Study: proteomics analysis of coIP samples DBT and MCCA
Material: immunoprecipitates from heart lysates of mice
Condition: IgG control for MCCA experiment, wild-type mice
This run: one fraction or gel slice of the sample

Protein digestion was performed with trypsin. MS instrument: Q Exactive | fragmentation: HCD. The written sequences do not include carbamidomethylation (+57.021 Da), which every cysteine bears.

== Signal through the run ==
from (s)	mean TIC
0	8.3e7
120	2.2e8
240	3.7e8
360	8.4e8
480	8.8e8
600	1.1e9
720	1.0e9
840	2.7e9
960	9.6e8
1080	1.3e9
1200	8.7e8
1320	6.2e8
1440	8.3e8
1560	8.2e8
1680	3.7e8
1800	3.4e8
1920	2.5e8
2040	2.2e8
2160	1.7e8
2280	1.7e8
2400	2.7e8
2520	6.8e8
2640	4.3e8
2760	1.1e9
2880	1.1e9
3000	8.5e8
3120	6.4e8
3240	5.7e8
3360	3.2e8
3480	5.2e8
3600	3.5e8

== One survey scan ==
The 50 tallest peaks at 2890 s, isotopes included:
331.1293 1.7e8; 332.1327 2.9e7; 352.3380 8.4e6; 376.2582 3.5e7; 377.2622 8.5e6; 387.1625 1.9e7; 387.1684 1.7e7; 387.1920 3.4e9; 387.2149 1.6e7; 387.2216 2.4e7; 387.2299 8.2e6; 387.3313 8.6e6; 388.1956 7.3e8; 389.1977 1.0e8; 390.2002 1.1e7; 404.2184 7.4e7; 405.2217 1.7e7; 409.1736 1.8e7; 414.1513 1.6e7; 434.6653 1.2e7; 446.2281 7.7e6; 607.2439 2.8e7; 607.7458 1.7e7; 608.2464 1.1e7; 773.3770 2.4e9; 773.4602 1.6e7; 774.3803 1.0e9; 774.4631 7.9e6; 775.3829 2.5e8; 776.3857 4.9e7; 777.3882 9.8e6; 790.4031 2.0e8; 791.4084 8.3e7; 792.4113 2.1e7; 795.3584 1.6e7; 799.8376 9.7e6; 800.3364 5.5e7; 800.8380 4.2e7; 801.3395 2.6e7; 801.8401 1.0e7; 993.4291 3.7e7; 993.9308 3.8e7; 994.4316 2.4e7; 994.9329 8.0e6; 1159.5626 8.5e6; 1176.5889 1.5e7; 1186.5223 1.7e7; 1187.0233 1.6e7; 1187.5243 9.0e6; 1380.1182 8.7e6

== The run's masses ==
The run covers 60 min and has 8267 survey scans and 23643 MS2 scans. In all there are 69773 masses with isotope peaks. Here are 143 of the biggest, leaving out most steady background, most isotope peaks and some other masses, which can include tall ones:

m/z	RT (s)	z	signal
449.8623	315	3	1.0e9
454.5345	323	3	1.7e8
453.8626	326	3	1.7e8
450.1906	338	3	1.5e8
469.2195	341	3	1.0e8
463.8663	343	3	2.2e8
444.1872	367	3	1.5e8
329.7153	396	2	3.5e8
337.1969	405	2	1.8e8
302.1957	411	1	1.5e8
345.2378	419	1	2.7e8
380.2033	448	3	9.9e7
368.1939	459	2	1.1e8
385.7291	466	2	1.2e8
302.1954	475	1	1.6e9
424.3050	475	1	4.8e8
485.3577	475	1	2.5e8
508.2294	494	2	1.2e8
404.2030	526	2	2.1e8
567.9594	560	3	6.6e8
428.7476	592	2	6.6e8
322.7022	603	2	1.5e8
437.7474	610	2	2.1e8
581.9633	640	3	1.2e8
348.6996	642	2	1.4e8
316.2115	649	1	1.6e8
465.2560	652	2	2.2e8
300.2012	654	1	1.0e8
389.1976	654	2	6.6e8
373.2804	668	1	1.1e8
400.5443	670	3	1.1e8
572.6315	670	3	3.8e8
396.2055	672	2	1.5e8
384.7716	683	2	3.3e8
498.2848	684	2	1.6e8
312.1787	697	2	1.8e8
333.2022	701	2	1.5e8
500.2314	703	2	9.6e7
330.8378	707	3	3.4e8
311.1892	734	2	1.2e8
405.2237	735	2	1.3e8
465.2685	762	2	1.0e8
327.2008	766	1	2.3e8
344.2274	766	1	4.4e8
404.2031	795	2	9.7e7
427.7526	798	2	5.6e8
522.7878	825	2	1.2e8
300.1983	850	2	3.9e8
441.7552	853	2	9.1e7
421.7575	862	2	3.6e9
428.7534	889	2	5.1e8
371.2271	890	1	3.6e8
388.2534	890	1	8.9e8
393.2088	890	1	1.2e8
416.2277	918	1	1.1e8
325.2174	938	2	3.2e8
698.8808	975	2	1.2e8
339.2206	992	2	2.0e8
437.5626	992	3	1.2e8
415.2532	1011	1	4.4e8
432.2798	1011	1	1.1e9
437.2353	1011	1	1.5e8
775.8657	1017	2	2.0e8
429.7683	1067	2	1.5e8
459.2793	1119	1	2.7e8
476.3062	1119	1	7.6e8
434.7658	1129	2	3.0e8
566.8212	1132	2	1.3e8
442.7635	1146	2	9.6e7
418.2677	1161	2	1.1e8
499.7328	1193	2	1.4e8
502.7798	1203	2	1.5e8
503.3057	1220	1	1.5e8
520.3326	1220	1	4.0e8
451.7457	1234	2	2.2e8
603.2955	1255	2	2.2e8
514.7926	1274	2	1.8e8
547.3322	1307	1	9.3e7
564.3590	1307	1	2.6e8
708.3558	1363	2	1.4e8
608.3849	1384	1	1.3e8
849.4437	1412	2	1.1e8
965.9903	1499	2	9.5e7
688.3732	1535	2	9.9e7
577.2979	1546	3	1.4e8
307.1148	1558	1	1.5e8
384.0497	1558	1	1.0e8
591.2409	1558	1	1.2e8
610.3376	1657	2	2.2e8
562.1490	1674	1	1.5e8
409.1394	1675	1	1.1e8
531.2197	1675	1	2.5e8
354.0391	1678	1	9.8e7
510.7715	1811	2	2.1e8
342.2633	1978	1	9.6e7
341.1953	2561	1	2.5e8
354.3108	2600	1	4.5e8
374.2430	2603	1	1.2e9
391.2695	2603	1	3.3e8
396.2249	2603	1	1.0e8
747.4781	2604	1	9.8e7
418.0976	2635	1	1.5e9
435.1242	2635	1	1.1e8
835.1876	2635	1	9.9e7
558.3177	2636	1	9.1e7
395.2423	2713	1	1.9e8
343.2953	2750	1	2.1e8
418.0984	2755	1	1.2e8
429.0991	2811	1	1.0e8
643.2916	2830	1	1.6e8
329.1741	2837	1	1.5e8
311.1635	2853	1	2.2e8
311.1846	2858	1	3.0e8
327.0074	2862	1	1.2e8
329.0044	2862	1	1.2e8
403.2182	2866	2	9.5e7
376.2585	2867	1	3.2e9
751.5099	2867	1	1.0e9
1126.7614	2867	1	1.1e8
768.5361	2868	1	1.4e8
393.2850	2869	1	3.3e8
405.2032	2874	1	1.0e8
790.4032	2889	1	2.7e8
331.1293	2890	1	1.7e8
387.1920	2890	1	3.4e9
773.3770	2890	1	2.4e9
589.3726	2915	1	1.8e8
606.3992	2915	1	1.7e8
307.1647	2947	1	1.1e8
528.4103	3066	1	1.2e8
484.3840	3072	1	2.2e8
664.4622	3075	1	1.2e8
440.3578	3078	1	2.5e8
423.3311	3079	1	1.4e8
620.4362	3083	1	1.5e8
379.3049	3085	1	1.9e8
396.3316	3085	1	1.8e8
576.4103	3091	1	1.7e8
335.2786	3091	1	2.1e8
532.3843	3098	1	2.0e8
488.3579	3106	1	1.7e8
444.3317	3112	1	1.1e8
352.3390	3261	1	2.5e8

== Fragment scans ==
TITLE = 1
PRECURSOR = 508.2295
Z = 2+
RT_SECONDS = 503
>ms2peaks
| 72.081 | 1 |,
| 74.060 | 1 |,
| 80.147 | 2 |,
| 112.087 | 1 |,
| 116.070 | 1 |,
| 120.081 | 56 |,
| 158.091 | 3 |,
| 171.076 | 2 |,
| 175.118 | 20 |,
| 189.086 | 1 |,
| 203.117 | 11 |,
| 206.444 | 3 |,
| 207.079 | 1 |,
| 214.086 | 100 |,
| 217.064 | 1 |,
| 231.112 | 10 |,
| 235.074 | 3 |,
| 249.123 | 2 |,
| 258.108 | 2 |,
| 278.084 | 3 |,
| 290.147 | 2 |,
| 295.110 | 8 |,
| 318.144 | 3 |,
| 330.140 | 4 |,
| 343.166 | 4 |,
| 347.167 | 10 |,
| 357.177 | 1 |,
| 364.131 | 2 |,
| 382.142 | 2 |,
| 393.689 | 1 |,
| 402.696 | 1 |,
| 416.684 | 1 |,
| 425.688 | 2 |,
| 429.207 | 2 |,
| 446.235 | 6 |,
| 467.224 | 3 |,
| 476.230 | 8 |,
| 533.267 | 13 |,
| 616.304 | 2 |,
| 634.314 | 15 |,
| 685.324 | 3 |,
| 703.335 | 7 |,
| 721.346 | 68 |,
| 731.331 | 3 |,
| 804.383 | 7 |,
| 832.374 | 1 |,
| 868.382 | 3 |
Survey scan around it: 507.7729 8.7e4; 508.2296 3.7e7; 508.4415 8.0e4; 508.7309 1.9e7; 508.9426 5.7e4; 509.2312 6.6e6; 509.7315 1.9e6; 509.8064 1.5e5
Assignments:
175.118,y1 +R
290.147,y2 +D
347.167,y3 +G
446.235,y4 +V
533.267,y5 +S
634.314,y6 +T
721.346,y7 +S
868.382,y8 +M[Oxidation]
295.110,b2 +FM[Oxidation]
382.142,b3 +S
158.091,y1-NH3
330.140,y3-NH3
429.207,y4-NH3
616.304,y6-H2O
703.335,y7-H2O
804.383,y8-CH4SO
425.688,y8-H2O^2+
231.112,b2-CH4SO
318.144,b3-CH4SO
364.131,b3-H2O
476.230,p-CH4SO^2+
171.076,ST-H2O internal
189.086,ST internal
207.079,M[Oxidation]S-CO internal
217.064,M[Oxidation]S-H2O internal
235.074,M[Oxidation]S internal
72.081,imm(V)
74.060,imm(T)
112.087,imm(R-NH3)
120.081,imm(F)
Interpretation: FM[Oxidation]STSVGDR (secure, 99%)
Source protein: Immunoglobulin kappa chain variable 6-17 (Igkv6-17, P01633)

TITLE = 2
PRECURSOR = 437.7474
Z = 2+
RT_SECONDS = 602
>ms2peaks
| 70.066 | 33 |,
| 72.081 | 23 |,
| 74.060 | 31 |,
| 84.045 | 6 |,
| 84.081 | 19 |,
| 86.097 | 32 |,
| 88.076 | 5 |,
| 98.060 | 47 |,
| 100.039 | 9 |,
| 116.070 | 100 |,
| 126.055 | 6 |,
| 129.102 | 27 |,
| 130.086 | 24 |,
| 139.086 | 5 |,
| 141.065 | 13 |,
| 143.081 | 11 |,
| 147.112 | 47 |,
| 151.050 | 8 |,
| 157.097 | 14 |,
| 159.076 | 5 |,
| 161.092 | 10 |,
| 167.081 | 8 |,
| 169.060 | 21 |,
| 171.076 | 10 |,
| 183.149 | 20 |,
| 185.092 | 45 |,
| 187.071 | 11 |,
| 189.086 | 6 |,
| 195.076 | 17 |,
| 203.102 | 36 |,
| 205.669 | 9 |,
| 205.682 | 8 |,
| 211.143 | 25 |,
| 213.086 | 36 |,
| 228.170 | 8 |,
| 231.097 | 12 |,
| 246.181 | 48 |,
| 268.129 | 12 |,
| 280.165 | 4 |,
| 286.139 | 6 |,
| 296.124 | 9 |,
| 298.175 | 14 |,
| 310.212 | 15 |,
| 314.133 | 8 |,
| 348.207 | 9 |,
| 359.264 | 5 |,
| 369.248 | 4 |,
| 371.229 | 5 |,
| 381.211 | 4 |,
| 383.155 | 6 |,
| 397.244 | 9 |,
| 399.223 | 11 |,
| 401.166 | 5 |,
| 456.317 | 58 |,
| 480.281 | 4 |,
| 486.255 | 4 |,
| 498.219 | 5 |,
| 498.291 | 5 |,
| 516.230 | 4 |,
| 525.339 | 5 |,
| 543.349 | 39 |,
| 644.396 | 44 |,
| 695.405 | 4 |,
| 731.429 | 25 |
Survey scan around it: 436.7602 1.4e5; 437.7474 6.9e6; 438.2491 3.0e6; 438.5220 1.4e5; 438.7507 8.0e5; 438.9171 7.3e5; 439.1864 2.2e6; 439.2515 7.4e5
Assignments:
147.112,y1 +K
246.181,y2 +V
359.264,y3 +I
456.317,y4 +P
543.349,y5 +S
644.396,y6 +T
731.429,y7 +S
231.097,b2 +[Acetyl]-TS
516.230,b5 +TSP
129.102,y1-H2O
130.086,y1-NH3
228.170,y2-H2O
525.339,y5-H2O
213.086,b2-H2O
314.133,b3-H2O
401.166,b4-H2O
498.219,b5-H2O
116.070,a1
203.102,a2
157.097,SP-CO internal
161.092,ST-CO internal
167.081,SP-H2O internal
171.076,ST-H2O internal
183.149,PI-CO internal
185.092,SP internal
189.086,ST internal
211.143,PI internal
268.129,TSP-H2O internal
280.165,SPI-H2O internal
286.139,TSP internal
298.175,SPI internal
310.212,PIV internal
397.244,SPIV internal
399.223,TSPI internal
70.066,imm(P)
72.081,imm(V)
74.060,imm(T)
84.081,imm(K-NH3)
86.097,imm(L/I)
Interpretation: [Acetyl]-TSTSPIVK (probable, 90%)
Source protein: Igk protein (Igk, Q58EU8)

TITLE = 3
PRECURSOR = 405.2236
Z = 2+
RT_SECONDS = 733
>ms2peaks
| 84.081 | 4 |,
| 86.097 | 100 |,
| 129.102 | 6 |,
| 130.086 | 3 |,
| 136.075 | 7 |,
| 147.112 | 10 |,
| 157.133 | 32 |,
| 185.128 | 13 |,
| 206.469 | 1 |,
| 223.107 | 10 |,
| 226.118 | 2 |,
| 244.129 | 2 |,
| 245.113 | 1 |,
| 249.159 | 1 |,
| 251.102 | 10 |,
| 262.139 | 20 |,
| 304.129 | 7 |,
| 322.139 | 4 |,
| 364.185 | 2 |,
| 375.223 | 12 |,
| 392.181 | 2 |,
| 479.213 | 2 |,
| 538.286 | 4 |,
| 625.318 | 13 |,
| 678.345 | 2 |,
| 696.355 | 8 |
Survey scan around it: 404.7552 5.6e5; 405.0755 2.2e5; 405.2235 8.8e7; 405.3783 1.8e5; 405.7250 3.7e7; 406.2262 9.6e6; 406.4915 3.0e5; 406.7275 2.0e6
Assignments:
147.112,y1 +K
262.139,y2 +D
375.223,y3 +L
538.286,y4 +Y
625.318,y5 +S
696.355,y6 +A
185.128,b2 +LA
129.102,y1-H2O
130.086,y1-NH3
244.129,y2-H2O
245.113,y2-NH3
678.345,y6-H2O
157.133,a2
223.107,SY-CO internal
251.102,SY internal
304.129,ASY-H2O internal
322.139,ASY internal
364.185,SYL internal
392.181,YLD internal
479.213,SYLD internal
84.081,imm(K-NH3)
86.097,imm(L/I)
136.075,imm(Y)
Interpretation: LASYLDK (secure, 99%)
Source protein: Keratin, type I cytoskeletal 10 (KRT10, P13645, Homo sapiens) (or a close relative), a common contaminant

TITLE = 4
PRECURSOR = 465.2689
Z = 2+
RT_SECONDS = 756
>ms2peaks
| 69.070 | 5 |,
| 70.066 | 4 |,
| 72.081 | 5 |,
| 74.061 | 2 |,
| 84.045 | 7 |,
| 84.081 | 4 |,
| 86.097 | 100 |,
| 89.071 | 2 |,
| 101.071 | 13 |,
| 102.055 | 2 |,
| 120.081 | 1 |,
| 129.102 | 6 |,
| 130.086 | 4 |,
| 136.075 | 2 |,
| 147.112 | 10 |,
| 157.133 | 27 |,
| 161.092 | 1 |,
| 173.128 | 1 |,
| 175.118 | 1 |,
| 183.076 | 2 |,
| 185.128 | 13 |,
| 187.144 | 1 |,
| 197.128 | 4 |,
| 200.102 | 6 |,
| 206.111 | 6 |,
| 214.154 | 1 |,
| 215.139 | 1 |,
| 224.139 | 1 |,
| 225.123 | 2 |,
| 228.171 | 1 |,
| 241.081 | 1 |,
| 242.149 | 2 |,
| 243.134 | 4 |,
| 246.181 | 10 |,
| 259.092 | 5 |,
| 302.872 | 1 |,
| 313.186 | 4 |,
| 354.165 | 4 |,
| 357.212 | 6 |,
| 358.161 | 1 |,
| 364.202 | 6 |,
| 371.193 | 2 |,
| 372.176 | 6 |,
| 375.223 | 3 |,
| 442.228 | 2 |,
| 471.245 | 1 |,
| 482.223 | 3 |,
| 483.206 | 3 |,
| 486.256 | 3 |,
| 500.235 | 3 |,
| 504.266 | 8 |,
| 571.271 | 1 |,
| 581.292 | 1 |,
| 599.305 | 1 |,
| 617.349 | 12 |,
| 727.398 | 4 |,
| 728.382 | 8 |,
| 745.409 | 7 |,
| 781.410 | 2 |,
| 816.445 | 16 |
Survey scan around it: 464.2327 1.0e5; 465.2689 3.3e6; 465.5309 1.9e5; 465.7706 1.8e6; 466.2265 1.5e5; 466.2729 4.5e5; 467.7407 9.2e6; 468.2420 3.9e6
Assignments:
147.112,y1 +K
246.181,y2 +V
375.223,y3 +E
504.266,y4 +E
617.349,y5 +L
745.409,y6 +Q
816.445,y7 +A
185.128,b2 +IA
313.186,b3 +Q
129.102,y1-H2O
130.086,y1-NH3
228.171,y2-H2O
357.212,y3-H2O
486.256,y4-H2O
727.398,y6-H2O
728.382,y6-NH3
364.202,y6-H2O^2+
157.133,a2
200.102,AQ internal
214.154,QL-CO internal
215.139,LE-CO internal
225.123,LE-H2O internal
241.081,EE-H2O internal
242.149,QL internal
243.134,LE internal
259.092,EE internal
354.165,LEE-H2O internal
358.161,EEV internal
371.193,QLE internal
372.176,LEE internal
442.228,AQLE internal
471.245,LEEV internal
500.235,QLEE internal
72.081,imm(V)
84.045,imm(E-H2O)
84.081,imm(K-NH3)
86.097,imm(L/I)
101.071,imm(Q)
102.055,imm(E)
Interpretation: IAQLEEVK (secure, 99%)
Source protein: ATP synthase peripheral stalk subunit b, mitochondrial (Atp5pb, Q9CQQ7)

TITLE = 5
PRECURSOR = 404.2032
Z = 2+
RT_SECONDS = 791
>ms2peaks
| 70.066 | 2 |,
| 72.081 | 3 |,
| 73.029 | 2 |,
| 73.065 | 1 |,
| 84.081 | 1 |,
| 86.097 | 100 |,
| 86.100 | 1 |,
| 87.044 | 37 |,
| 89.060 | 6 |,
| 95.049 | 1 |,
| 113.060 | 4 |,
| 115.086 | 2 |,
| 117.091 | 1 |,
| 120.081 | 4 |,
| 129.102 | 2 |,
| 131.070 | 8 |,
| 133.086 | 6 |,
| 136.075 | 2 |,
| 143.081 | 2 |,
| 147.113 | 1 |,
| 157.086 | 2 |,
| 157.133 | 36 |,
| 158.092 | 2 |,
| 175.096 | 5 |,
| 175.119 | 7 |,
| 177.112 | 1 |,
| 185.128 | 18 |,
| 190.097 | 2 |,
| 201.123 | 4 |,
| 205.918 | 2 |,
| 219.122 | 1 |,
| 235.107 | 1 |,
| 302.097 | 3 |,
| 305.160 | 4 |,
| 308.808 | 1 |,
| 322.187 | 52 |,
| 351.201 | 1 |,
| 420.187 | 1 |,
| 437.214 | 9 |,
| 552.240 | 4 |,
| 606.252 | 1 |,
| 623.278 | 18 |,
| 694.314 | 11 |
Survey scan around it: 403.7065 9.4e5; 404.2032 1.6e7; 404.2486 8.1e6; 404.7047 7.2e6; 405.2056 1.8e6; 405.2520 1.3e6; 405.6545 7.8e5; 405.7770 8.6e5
Assignments:
175.119,y1 +R
322.187,y2 +F
437.214,y3 +D
552.240,y4 +D
623.278,y5 +A
694.314,y6 +A
185.128,b2 +LA
158.092,y1-NH3
305.160,y2-NH3
420.187,y3-NH3
606.252,y5-NH3
157.133,a2
115.086,AA-CO internal
143.081,AA internal
302.097,ADD internal
86.097,imm(L/I)
120.081,imm(F)
Interpretation: LAADDFR (secure, 99%)

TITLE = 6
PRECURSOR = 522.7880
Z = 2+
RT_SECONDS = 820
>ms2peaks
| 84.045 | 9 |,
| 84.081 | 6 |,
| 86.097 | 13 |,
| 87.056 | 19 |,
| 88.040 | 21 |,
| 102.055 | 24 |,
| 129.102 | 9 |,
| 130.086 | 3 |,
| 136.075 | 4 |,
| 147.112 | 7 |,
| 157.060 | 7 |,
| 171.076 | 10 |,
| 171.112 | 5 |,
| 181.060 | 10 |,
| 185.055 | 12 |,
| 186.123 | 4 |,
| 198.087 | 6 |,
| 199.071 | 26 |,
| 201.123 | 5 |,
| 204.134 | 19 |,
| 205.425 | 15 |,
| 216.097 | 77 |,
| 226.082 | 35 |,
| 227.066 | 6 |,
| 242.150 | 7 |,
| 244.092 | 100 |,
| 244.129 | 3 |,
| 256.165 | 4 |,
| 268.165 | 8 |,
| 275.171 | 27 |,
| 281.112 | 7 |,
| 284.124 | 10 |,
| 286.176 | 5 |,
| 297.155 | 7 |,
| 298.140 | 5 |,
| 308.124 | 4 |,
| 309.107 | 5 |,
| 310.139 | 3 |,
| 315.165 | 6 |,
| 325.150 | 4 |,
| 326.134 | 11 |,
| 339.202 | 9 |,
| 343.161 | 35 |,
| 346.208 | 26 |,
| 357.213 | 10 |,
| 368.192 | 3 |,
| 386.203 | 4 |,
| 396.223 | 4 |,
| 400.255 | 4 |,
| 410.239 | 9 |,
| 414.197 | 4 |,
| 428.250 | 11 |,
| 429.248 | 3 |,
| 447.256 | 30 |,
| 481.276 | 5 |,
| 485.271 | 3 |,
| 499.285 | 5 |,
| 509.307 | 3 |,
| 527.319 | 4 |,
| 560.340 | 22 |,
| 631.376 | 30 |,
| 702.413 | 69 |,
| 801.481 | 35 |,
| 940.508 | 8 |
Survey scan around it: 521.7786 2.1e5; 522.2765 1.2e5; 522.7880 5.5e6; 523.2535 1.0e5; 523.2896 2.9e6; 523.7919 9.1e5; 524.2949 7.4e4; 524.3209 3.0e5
Assignments:
147.112,y1 +K
204.134,y2 +G
275.171,y3 +A
346.208,y4 +A
447.256,y5 +T
560.340,y6 +L
631.376,y7 +A
702.413,y8 +A
801.481,y9 +V
244.092,b2 +NE
343.161,b3 +V
414.197,b4 +A
129.102,y1-H2O
130.086,y1-NH3
186.123,y2-H2O
429.248,y5-H2O
226.082,b2-H2O
227.066,b2-NH3
325.150,b3-H2O
326.134,b3-NH3
87.056,a1
216.097,a2
315.165,a3
386.203,a4
171.112,VA internal
242.150,VAA internal
244.129,TAA internal
256.165,AAL internal
268.165,ALT-H2O internal
286.176,ALT internal
357.213,AALT internal
84.045,imm(E-H2O)
84.081,imm(K-NH3)
86.097,imm(L/I)
102.055,imm(E)
Interpretation: NEVAALTAAGK (secure, 99%)
Source protein: ATP synthase F(1) complex subunit gamma, mitochondrial (Atp5f1c, Q91VR2)

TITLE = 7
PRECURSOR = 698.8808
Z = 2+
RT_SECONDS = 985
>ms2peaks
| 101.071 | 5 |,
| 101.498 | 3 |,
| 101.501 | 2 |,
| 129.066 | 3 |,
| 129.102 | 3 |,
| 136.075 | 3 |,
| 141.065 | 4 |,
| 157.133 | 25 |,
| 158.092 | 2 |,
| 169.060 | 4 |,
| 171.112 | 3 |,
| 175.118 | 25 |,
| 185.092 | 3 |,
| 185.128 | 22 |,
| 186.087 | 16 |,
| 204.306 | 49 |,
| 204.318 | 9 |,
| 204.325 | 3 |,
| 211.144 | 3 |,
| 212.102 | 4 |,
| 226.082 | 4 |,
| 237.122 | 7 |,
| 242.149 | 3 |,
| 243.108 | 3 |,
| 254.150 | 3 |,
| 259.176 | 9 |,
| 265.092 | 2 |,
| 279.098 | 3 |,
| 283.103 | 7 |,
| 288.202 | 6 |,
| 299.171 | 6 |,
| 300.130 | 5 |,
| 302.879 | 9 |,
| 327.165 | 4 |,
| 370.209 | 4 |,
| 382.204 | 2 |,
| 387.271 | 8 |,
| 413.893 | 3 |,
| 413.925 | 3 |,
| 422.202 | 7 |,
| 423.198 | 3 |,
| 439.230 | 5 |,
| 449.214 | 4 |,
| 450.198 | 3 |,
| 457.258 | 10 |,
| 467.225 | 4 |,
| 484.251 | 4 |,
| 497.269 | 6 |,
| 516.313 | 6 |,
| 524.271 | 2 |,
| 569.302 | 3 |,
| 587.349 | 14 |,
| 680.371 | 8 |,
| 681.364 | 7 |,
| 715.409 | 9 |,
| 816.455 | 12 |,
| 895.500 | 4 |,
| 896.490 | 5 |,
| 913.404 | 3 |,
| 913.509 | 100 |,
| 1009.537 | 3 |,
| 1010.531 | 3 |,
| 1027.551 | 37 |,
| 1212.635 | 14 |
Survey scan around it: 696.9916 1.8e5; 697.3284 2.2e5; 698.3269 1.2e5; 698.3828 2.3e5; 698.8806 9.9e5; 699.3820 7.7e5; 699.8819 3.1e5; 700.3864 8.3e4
Assignments:
175.118,y1 +R
288.202,y2 +L
387.271,y3 +V
516.313,y4 +E
587.349,y5 +A
715.409,y6 +Q
816.455,y7 +T
913.509,y8 +P
457.258,y8^2+
1027.551,y9 +N
1212.635,y11 +GQ
185.128,b2 +AL
242.149,b3 +G
370.209,b4 +Q
484.251,b5 +N
158.092,y1-NH3
895.500,y8-H2O
896.490,y8-NH3
1009.537,y9-H2O
1010.531,y9-NH3
569.302,y10-H2O^2+
467.225,b5-NH3
157.133,a2
171.112,LG internal
186.087,GQ internal
212.102,NP internal
243.108,QN internal
299.171,LGQ internal
300.130,GQN internal
327.165,PTQ internal
101.071,imm(Q)
Interpretation: ALGQNPTQAEVLR (secure, 99%)
Source protein: Myosin light chain 3 (Myl3, P09542)

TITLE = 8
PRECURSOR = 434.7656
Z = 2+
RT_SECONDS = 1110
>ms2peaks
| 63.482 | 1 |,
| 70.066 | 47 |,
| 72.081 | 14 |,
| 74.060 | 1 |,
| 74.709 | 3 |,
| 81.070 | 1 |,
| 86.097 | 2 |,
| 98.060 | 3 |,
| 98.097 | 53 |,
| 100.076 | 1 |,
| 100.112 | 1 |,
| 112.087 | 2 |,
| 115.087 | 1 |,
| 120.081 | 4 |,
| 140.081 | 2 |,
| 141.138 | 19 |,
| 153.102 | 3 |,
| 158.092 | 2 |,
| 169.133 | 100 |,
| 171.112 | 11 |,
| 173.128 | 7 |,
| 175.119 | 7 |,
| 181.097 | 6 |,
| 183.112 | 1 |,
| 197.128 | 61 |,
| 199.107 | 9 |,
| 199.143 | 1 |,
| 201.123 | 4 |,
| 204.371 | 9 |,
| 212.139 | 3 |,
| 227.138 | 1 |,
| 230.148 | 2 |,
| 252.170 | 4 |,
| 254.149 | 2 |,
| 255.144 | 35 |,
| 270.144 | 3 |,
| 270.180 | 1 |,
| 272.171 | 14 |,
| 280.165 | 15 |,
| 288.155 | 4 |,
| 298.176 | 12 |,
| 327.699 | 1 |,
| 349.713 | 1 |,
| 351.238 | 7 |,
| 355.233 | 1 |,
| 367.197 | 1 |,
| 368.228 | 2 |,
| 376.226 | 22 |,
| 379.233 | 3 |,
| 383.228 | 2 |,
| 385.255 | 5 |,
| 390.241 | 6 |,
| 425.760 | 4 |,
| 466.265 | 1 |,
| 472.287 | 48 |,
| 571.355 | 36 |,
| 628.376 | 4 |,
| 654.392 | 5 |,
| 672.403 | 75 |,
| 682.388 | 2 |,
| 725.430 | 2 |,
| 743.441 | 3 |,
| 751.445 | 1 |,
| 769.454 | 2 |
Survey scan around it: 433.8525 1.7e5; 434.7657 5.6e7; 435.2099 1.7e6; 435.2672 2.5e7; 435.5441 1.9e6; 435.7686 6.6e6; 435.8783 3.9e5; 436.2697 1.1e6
Assignments:
175.119,y1 +R
272.171,y2 +P
385.255,y3 +L
472.287,y4 +S
571.355,y5 +V
672.403,y6 +T
743.441,y7 +A
197.128,b2 +[Delta:H(2)C(2)]-VA
298.176,b3 +T
158.092,y1-NH3
255.144,y2-NH3
368.228,y3-NH3
654.392,y6-H2O
327.699,y6-H2O^2+
725.430,y7-H2O
280.165,b3-H2O
379.233,b4-H2O
466.265,b5-H2O
98.097,a1
169.133,a2
270.180,a3
425.760,p-H2O^2+
173.128,TV-CO internal
183.112,TV-H2O internal
201.123,TV internal
270.144,TVS-H2O internal
288.155,TVS internal
70.066,imm(P)
72.081,imm(V)
74.060,imm(T)
86.097,imm(L/I)
112.087,imm(R-NH3)
Interpretation: [Delta:H(2)C(2)]-VATVSLPR (favoured, 80%); or none of these (outside chance, 20%)
Source protein: Trypsin (P00761, Sus scrofa), a common contaminant, if the peptide is right

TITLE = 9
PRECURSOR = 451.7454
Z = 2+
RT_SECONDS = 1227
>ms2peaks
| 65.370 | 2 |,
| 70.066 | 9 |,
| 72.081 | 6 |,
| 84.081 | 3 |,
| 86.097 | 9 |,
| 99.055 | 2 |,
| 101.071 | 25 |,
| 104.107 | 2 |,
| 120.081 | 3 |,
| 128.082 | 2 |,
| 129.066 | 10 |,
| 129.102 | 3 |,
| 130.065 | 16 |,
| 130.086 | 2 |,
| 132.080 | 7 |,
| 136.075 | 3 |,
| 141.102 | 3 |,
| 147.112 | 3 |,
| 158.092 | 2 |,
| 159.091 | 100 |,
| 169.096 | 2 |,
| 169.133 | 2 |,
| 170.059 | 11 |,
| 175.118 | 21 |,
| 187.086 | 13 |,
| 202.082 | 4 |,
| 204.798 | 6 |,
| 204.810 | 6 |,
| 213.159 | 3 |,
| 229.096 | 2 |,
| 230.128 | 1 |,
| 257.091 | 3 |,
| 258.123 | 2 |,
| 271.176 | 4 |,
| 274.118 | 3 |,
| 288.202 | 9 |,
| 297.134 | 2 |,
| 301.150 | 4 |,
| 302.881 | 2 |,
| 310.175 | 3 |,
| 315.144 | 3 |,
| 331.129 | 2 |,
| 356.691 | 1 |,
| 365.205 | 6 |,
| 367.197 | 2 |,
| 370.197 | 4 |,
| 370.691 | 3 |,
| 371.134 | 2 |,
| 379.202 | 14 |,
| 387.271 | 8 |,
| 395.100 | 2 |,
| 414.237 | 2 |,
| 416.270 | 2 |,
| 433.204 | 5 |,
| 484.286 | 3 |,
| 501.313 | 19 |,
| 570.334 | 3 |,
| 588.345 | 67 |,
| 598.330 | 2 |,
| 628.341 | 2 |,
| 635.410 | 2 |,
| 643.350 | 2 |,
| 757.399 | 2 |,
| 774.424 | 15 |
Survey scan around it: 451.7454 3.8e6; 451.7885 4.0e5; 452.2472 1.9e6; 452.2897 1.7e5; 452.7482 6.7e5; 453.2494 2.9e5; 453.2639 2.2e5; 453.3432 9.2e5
Assignments:
175.118,y1 +R
288.202,y2 +L
387.271,y3 +V
501.313,y4 +N
588.345,y5 +S
774.424,y6 +W
129.066,b2 +GA
315.144,b3 +W
158.092,y1-NH3
271.176,y2-NH3
484.286,y4-NH3
570.334,y5-H2O
757.399,y6-NH3
379.202,y6-NH3^2+
297.134,b3-H2O
101.071,a2
202.082,SN internal
213.159,VL internal
230.128,AW-CO internal
258.123,AW internal
274.118,WS internal
301.150,SNV internal
414.237,SNVL internal
72.081,imm(V)
86.097,imm(L/I)
159.091,imm(W)
Interpretation: GAWSNVLR (secure, 99%)
Source protein: ADP/ATP translocase 1 (Slc25a4, P48962) (or a close relative)

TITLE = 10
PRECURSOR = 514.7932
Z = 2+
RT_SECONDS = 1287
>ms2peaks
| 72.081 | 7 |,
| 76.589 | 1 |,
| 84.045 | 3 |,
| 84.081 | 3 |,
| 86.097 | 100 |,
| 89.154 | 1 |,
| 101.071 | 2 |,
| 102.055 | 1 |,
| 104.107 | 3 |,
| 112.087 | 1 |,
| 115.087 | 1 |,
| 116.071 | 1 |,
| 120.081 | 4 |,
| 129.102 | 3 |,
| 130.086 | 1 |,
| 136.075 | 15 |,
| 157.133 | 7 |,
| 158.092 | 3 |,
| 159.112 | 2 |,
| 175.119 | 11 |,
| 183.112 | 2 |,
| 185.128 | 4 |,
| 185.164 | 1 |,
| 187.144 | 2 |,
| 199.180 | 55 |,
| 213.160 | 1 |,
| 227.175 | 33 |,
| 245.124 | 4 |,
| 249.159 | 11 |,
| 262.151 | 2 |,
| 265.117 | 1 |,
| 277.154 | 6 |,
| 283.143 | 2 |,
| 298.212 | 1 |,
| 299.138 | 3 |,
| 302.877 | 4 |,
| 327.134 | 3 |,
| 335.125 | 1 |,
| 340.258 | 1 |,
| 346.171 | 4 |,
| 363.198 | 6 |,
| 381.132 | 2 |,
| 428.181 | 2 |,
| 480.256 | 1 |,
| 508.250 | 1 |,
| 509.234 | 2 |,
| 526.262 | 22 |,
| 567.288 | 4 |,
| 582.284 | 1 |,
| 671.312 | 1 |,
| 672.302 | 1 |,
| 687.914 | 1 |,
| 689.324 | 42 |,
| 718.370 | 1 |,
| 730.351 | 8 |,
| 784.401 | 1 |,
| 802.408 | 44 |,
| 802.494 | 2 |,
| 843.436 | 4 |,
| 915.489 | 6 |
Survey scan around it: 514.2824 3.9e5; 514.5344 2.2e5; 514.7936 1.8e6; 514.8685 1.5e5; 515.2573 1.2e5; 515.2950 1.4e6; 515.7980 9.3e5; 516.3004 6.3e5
Assignments:
175.119,y1 +R
262.151,y2 +S
363.198,y3 +T
526.262,y4 +Y
689.324,y5 +Y
802.408,y6 +I
915.489,y7 +L
227.175,b2 +LL
340.258,b3 +I
158.092,y1-NH3
245.124,y2-NH3
346.171,y3-NH3
508.250,y4-H2O
509.234,y4-NH3
671.312,y5-H2O
672.302,y5-NH3
784.401,y6-H2O
199.180,a2
249.159,IY-CO internal
265.117,YT internal
277.154,IY internal
299.138,YY-CO internal
327.134,YY internal
428.181,YYT internal
86.097,imm(L/I)
112.087,imm(R-NH3)
136.075,imm(Y)
Interpretation: LLIYYTSR (secure, 99%)
Source protein: Ig kappa chain V-V region HP R16.7 (P01644)

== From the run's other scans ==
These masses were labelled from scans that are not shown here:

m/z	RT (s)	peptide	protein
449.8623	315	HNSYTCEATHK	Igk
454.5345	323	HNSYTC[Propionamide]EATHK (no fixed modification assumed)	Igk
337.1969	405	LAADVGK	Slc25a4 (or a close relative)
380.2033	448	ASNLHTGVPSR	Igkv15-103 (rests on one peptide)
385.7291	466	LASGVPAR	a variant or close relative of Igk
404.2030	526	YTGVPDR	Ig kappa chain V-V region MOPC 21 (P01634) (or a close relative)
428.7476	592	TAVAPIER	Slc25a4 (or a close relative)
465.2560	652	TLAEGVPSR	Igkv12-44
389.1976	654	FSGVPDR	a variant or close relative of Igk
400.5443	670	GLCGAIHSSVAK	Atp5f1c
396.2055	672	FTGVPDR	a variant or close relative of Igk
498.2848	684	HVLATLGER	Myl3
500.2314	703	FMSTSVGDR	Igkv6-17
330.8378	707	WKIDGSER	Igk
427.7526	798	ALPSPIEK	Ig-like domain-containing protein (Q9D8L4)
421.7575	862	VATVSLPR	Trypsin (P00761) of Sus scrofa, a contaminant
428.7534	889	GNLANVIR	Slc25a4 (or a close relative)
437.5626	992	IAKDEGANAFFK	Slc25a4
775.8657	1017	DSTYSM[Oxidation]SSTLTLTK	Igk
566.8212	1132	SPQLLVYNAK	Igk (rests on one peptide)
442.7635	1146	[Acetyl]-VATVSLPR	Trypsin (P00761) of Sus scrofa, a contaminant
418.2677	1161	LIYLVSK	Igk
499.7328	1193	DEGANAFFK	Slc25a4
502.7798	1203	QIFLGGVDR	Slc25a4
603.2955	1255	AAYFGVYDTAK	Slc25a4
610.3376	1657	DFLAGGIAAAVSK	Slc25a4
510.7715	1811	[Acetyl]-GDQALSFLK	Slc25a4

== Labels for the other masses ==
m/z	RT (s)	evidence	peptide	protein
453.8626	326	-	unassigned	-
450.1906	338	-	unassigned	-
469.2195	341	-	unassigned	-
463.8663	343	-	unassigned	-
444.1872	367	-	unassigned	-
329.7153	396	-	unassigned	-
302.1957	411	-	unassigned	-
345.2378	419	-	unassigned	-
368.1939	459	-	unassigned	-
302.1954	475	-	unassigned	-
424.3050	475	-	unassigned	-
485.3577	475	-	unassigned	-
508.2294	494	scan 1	FM[Oxidation]STSVGDR	Igkv6-17
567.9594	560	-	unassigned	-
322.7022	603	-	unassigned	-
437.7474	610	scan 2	[Acetyl]-TSTSPIVK	Igk
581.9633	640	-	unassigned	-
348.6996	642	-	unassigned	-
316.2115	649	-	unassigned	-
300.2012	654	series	probably a PEG-type polymer or detergent, one of a series 44.026 Da apart in neutral mass	-
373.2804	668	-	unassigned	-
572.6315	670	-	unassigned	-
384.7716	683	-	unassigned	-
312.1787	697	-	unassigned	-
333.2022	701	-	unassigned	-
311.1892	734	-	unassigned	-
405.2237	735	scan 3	LASYLDK	KRT10 of Homo sapiens (or a close relative), a contaminant
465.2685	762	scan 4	IAQLEEVK	Atp5pb
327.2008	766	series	probably a PEG-type polymer or detergent, one of a series 44.026 Da apart in neutral mass	-
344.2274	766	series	probably a PEG-type polymer or detergent, one of a series 44.026 Da apart in neutral mass	-
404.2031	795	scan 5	LAADDFR	-
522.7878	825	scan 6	NEVAALTAAGK	Atp5f1c
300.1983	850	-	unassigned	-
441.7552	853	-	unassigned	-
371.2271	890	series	probably a PEG-type polymer or detergent, one of a series 44.026 Da apart in neutral mass	-
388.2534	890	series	probably a PEG-type polymer or detergent, one of a series 44.026 Da apart in neutral mass	-
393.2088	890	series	probably a PEG-type polymer or detergent, one of a series 44.026 Da apart in neutral mass	-
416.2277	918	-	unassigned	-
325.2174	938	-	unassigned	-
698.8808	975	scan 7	ALGQNPTQAEVLR	Myl3
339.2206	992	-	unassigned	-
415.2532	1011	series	probably a PEG-type polymer or detergent, one of a series 44.026 Da apart in neutral mass	-
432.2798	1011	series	probably a PEG-type polymer or detergent, one of a series 44.026 Da apart in neutral mass	-
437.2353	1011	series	probably a PEG-type polymer or detergent, one of a series 44.026 Da apart in neutral mass	-
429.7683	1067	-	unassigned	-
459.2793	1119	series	probably a PEG-type polymer or detergent, one of a series 44.026 Da apart in neutral mass	-
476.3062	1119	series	probably a PEG-type polymer or detergent, one of a series 44.026 Da apart in neutral mass	-
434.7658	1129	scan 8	[Delta:H(2)C(2)]-VATVSLPR (uncertain)	Trypsin (P00761) of Sus scrofa, a contaminant, if the peptide is right
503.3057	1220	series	probably a PEG-type polymer or detergent, one of a series 44.026 Da apart in neutral mass	-
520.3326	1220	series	probably a PEG-type polymer or detergent, one of a series 44.026 Da apart in neutral mass	-
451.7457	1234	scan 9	GAWSNVLR	Slc25a4 (or a close relative)
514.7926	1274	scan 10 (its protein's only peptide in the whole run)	LLIYYTSR	Ig kappa chain V-V region HP R16.7 (P01644) (rests on one peptide)
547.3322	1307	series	probably a PEG-type polymer or detergent, one of a series 44.026 Da apart in neutral mass	-
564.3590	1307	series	probably a PEG-type polymer or detergent, one of a series 44.026 Da apart in neutral mass	-
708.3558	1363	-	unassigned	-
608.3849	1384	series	probably a PEG-type polymer or detergent, one of a series 44.026 Da apart in neutral mass	-
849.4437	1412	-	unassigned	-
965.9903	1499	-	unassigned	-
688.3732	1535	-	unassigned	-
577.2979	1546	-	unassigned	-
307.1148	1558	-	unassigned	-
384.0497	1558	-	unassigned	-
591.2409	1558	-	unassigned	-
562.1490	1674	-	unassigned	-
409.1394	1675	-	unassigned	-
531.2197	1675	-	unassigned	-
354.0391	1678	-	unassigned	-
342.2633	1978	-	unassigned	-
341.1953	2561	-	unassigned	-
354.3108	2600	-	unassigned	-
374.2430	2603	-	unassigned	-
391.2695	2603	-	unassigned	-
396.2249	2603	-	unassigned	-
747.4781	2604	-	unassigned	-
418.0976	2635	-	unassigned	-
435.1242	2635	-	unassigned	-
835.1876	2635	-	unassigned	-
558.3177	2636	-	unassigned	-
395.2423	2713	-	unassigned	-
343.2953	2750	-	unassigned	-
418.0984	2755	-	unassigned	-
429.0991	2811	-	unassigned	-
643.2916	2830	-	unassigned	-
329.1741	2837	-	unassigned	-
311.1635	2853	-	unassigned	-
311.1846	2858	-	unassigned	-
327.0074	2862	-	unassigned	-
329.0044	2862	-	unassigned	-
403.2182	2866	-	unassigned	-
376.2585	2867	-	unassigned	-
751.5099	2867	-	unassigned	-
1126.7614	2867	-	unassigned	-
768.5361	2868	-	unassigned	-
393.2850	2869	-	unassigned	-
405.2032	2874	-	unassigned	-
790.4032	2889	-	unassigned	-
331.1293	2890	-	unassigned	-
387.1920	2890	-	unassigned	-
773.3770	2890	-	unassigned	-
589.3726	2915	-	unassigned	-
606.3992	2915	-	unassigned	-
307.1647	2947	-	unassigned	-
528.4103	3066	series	probably a PEG-type polymer or detergent, one of a series 44.026 Da apart in neutral mass	-
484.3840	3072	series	probably a PEG-type polymer or detergent, one of a series 44.026 Da apart in neutral mass	-
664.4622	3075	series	probably a PEG-type polymer or detergent, one of a series 44.026 Da apart in neutral mass	-
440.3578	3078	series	probably a PEG-type polymer or detergent, one of a series 44.026 Da apart in neutral mass	-
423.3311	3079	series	probably a PEG-type polymer or detergent, one of a series 44.026 Da apart in neutral mass	-
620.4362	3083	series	probably a PEG-type polymer or detergent, one of a series 44.026 Da apart in neutral mass	-
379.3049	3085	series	probably a PEG-type polymer or detergent, one of a series 44.026 Da apart in neutral mass	-
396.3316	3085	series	probably a PEG-type polymer or detergent, one of a series 44.026 Da apart in neutral mass	-
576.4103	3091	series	probably a PEG-type polymer or detergent, one of a series 44.026 Da apart in neutral mass	-
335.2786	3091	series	probably a PEG-type polymer or detergent, one of a series 44.026 Da apart in neutral mass	-
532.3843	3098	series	probably a PEG-type polymer or detergent, one of a series 44.026 Da apart in neutral mass	-
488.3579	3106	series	probably a PEG-type polymer or detergent, one of a series 44.026 Da apart in neutral mass	-
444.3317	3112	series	probably a PEG-type polymer or detergent, one of a series 44.026 Da apart in neutral mass	-
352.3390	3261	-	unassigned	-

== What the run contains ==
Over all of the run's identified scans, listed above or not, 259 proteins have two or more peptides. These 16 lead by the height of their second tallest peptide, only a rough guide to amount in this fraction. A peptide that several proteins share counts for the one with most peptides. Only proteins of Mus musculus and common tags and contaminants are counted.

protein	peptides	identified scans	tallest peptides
Igk protein (Igk, Q58EU8)	80	260	1.7e9 1.0e9 6.6e8
ADP/ATP translocase 1 (Slc25a4, P48962)	35	129	6.6e8 5.5e8 5.1e8
Immunoglobulin kappa variable 12-44 (Igkv12-44, A0A140T8M2)	2	4	2.2e8 1.3e8
Myosin light chain 3 (Myl3, P09542)	16	39	1.6e8 1.2e8 9.6e7
ATP synthase F(1) complex subunit gamma, mitochondrial (Atp5f1c, Q91VR2)	15	46	1.2e8 1.1e8 8.7e7
Ig kappa chain V-V region MOPC 21 (P01634)	6	13	2.1e8 8.9e7 3.0e7
Immunoglobulin kappa chain variable 6-17 (Igkv6-17, P01633)	3	10	1.2e8 8.5e7 5.3e7
Immunoglobulin heavy constant gamma 2A (Ighg2a, P01865) (or a close relative)	17	37	1.9e8 8.4e7 1.3e7
Ig-like domain-containing protein (Q9D8L4)	23	62	5.6e8 7.2e7 4.9e7
Keratin, type I cytoskeletal 10 (KRT10, P13645, Homo sapiens), a common contaminant	35	73	1.3e8 6.3e7 5.1e7
Trypsin (P00761, Sus scrofa), a common contaminant	8	85	3.6e9 6.0e7 6.6e6
Solute carrier family 25 member 3 (Slc25a3, Q8VEM8)	14	30	7.4e7 5.6e7 3.4e7
Keratin, type II cytoskeletal 1 (KRT1, P04264, Homo sapiens), a common contaminant	36	74	7.8e7 5.0e7 4.9e7
Keratin, type II cytoskeletal 2 epidermal (KRT2, P35908, Homo sapiens), a common contaminant	27	44	8.0e7 4.9e7 3.6e7
Immunoglobulin kappa variable 6-15 (Igkv6-15, A0A140T8M5)	4	6	5.0e7 4.5e7 2.2e6
Immunoglobulin G-binding protein G (spg, P06654, Streptococcus sp.), a common contaminant	7	22	6.7e7 4.3e7 2.0e7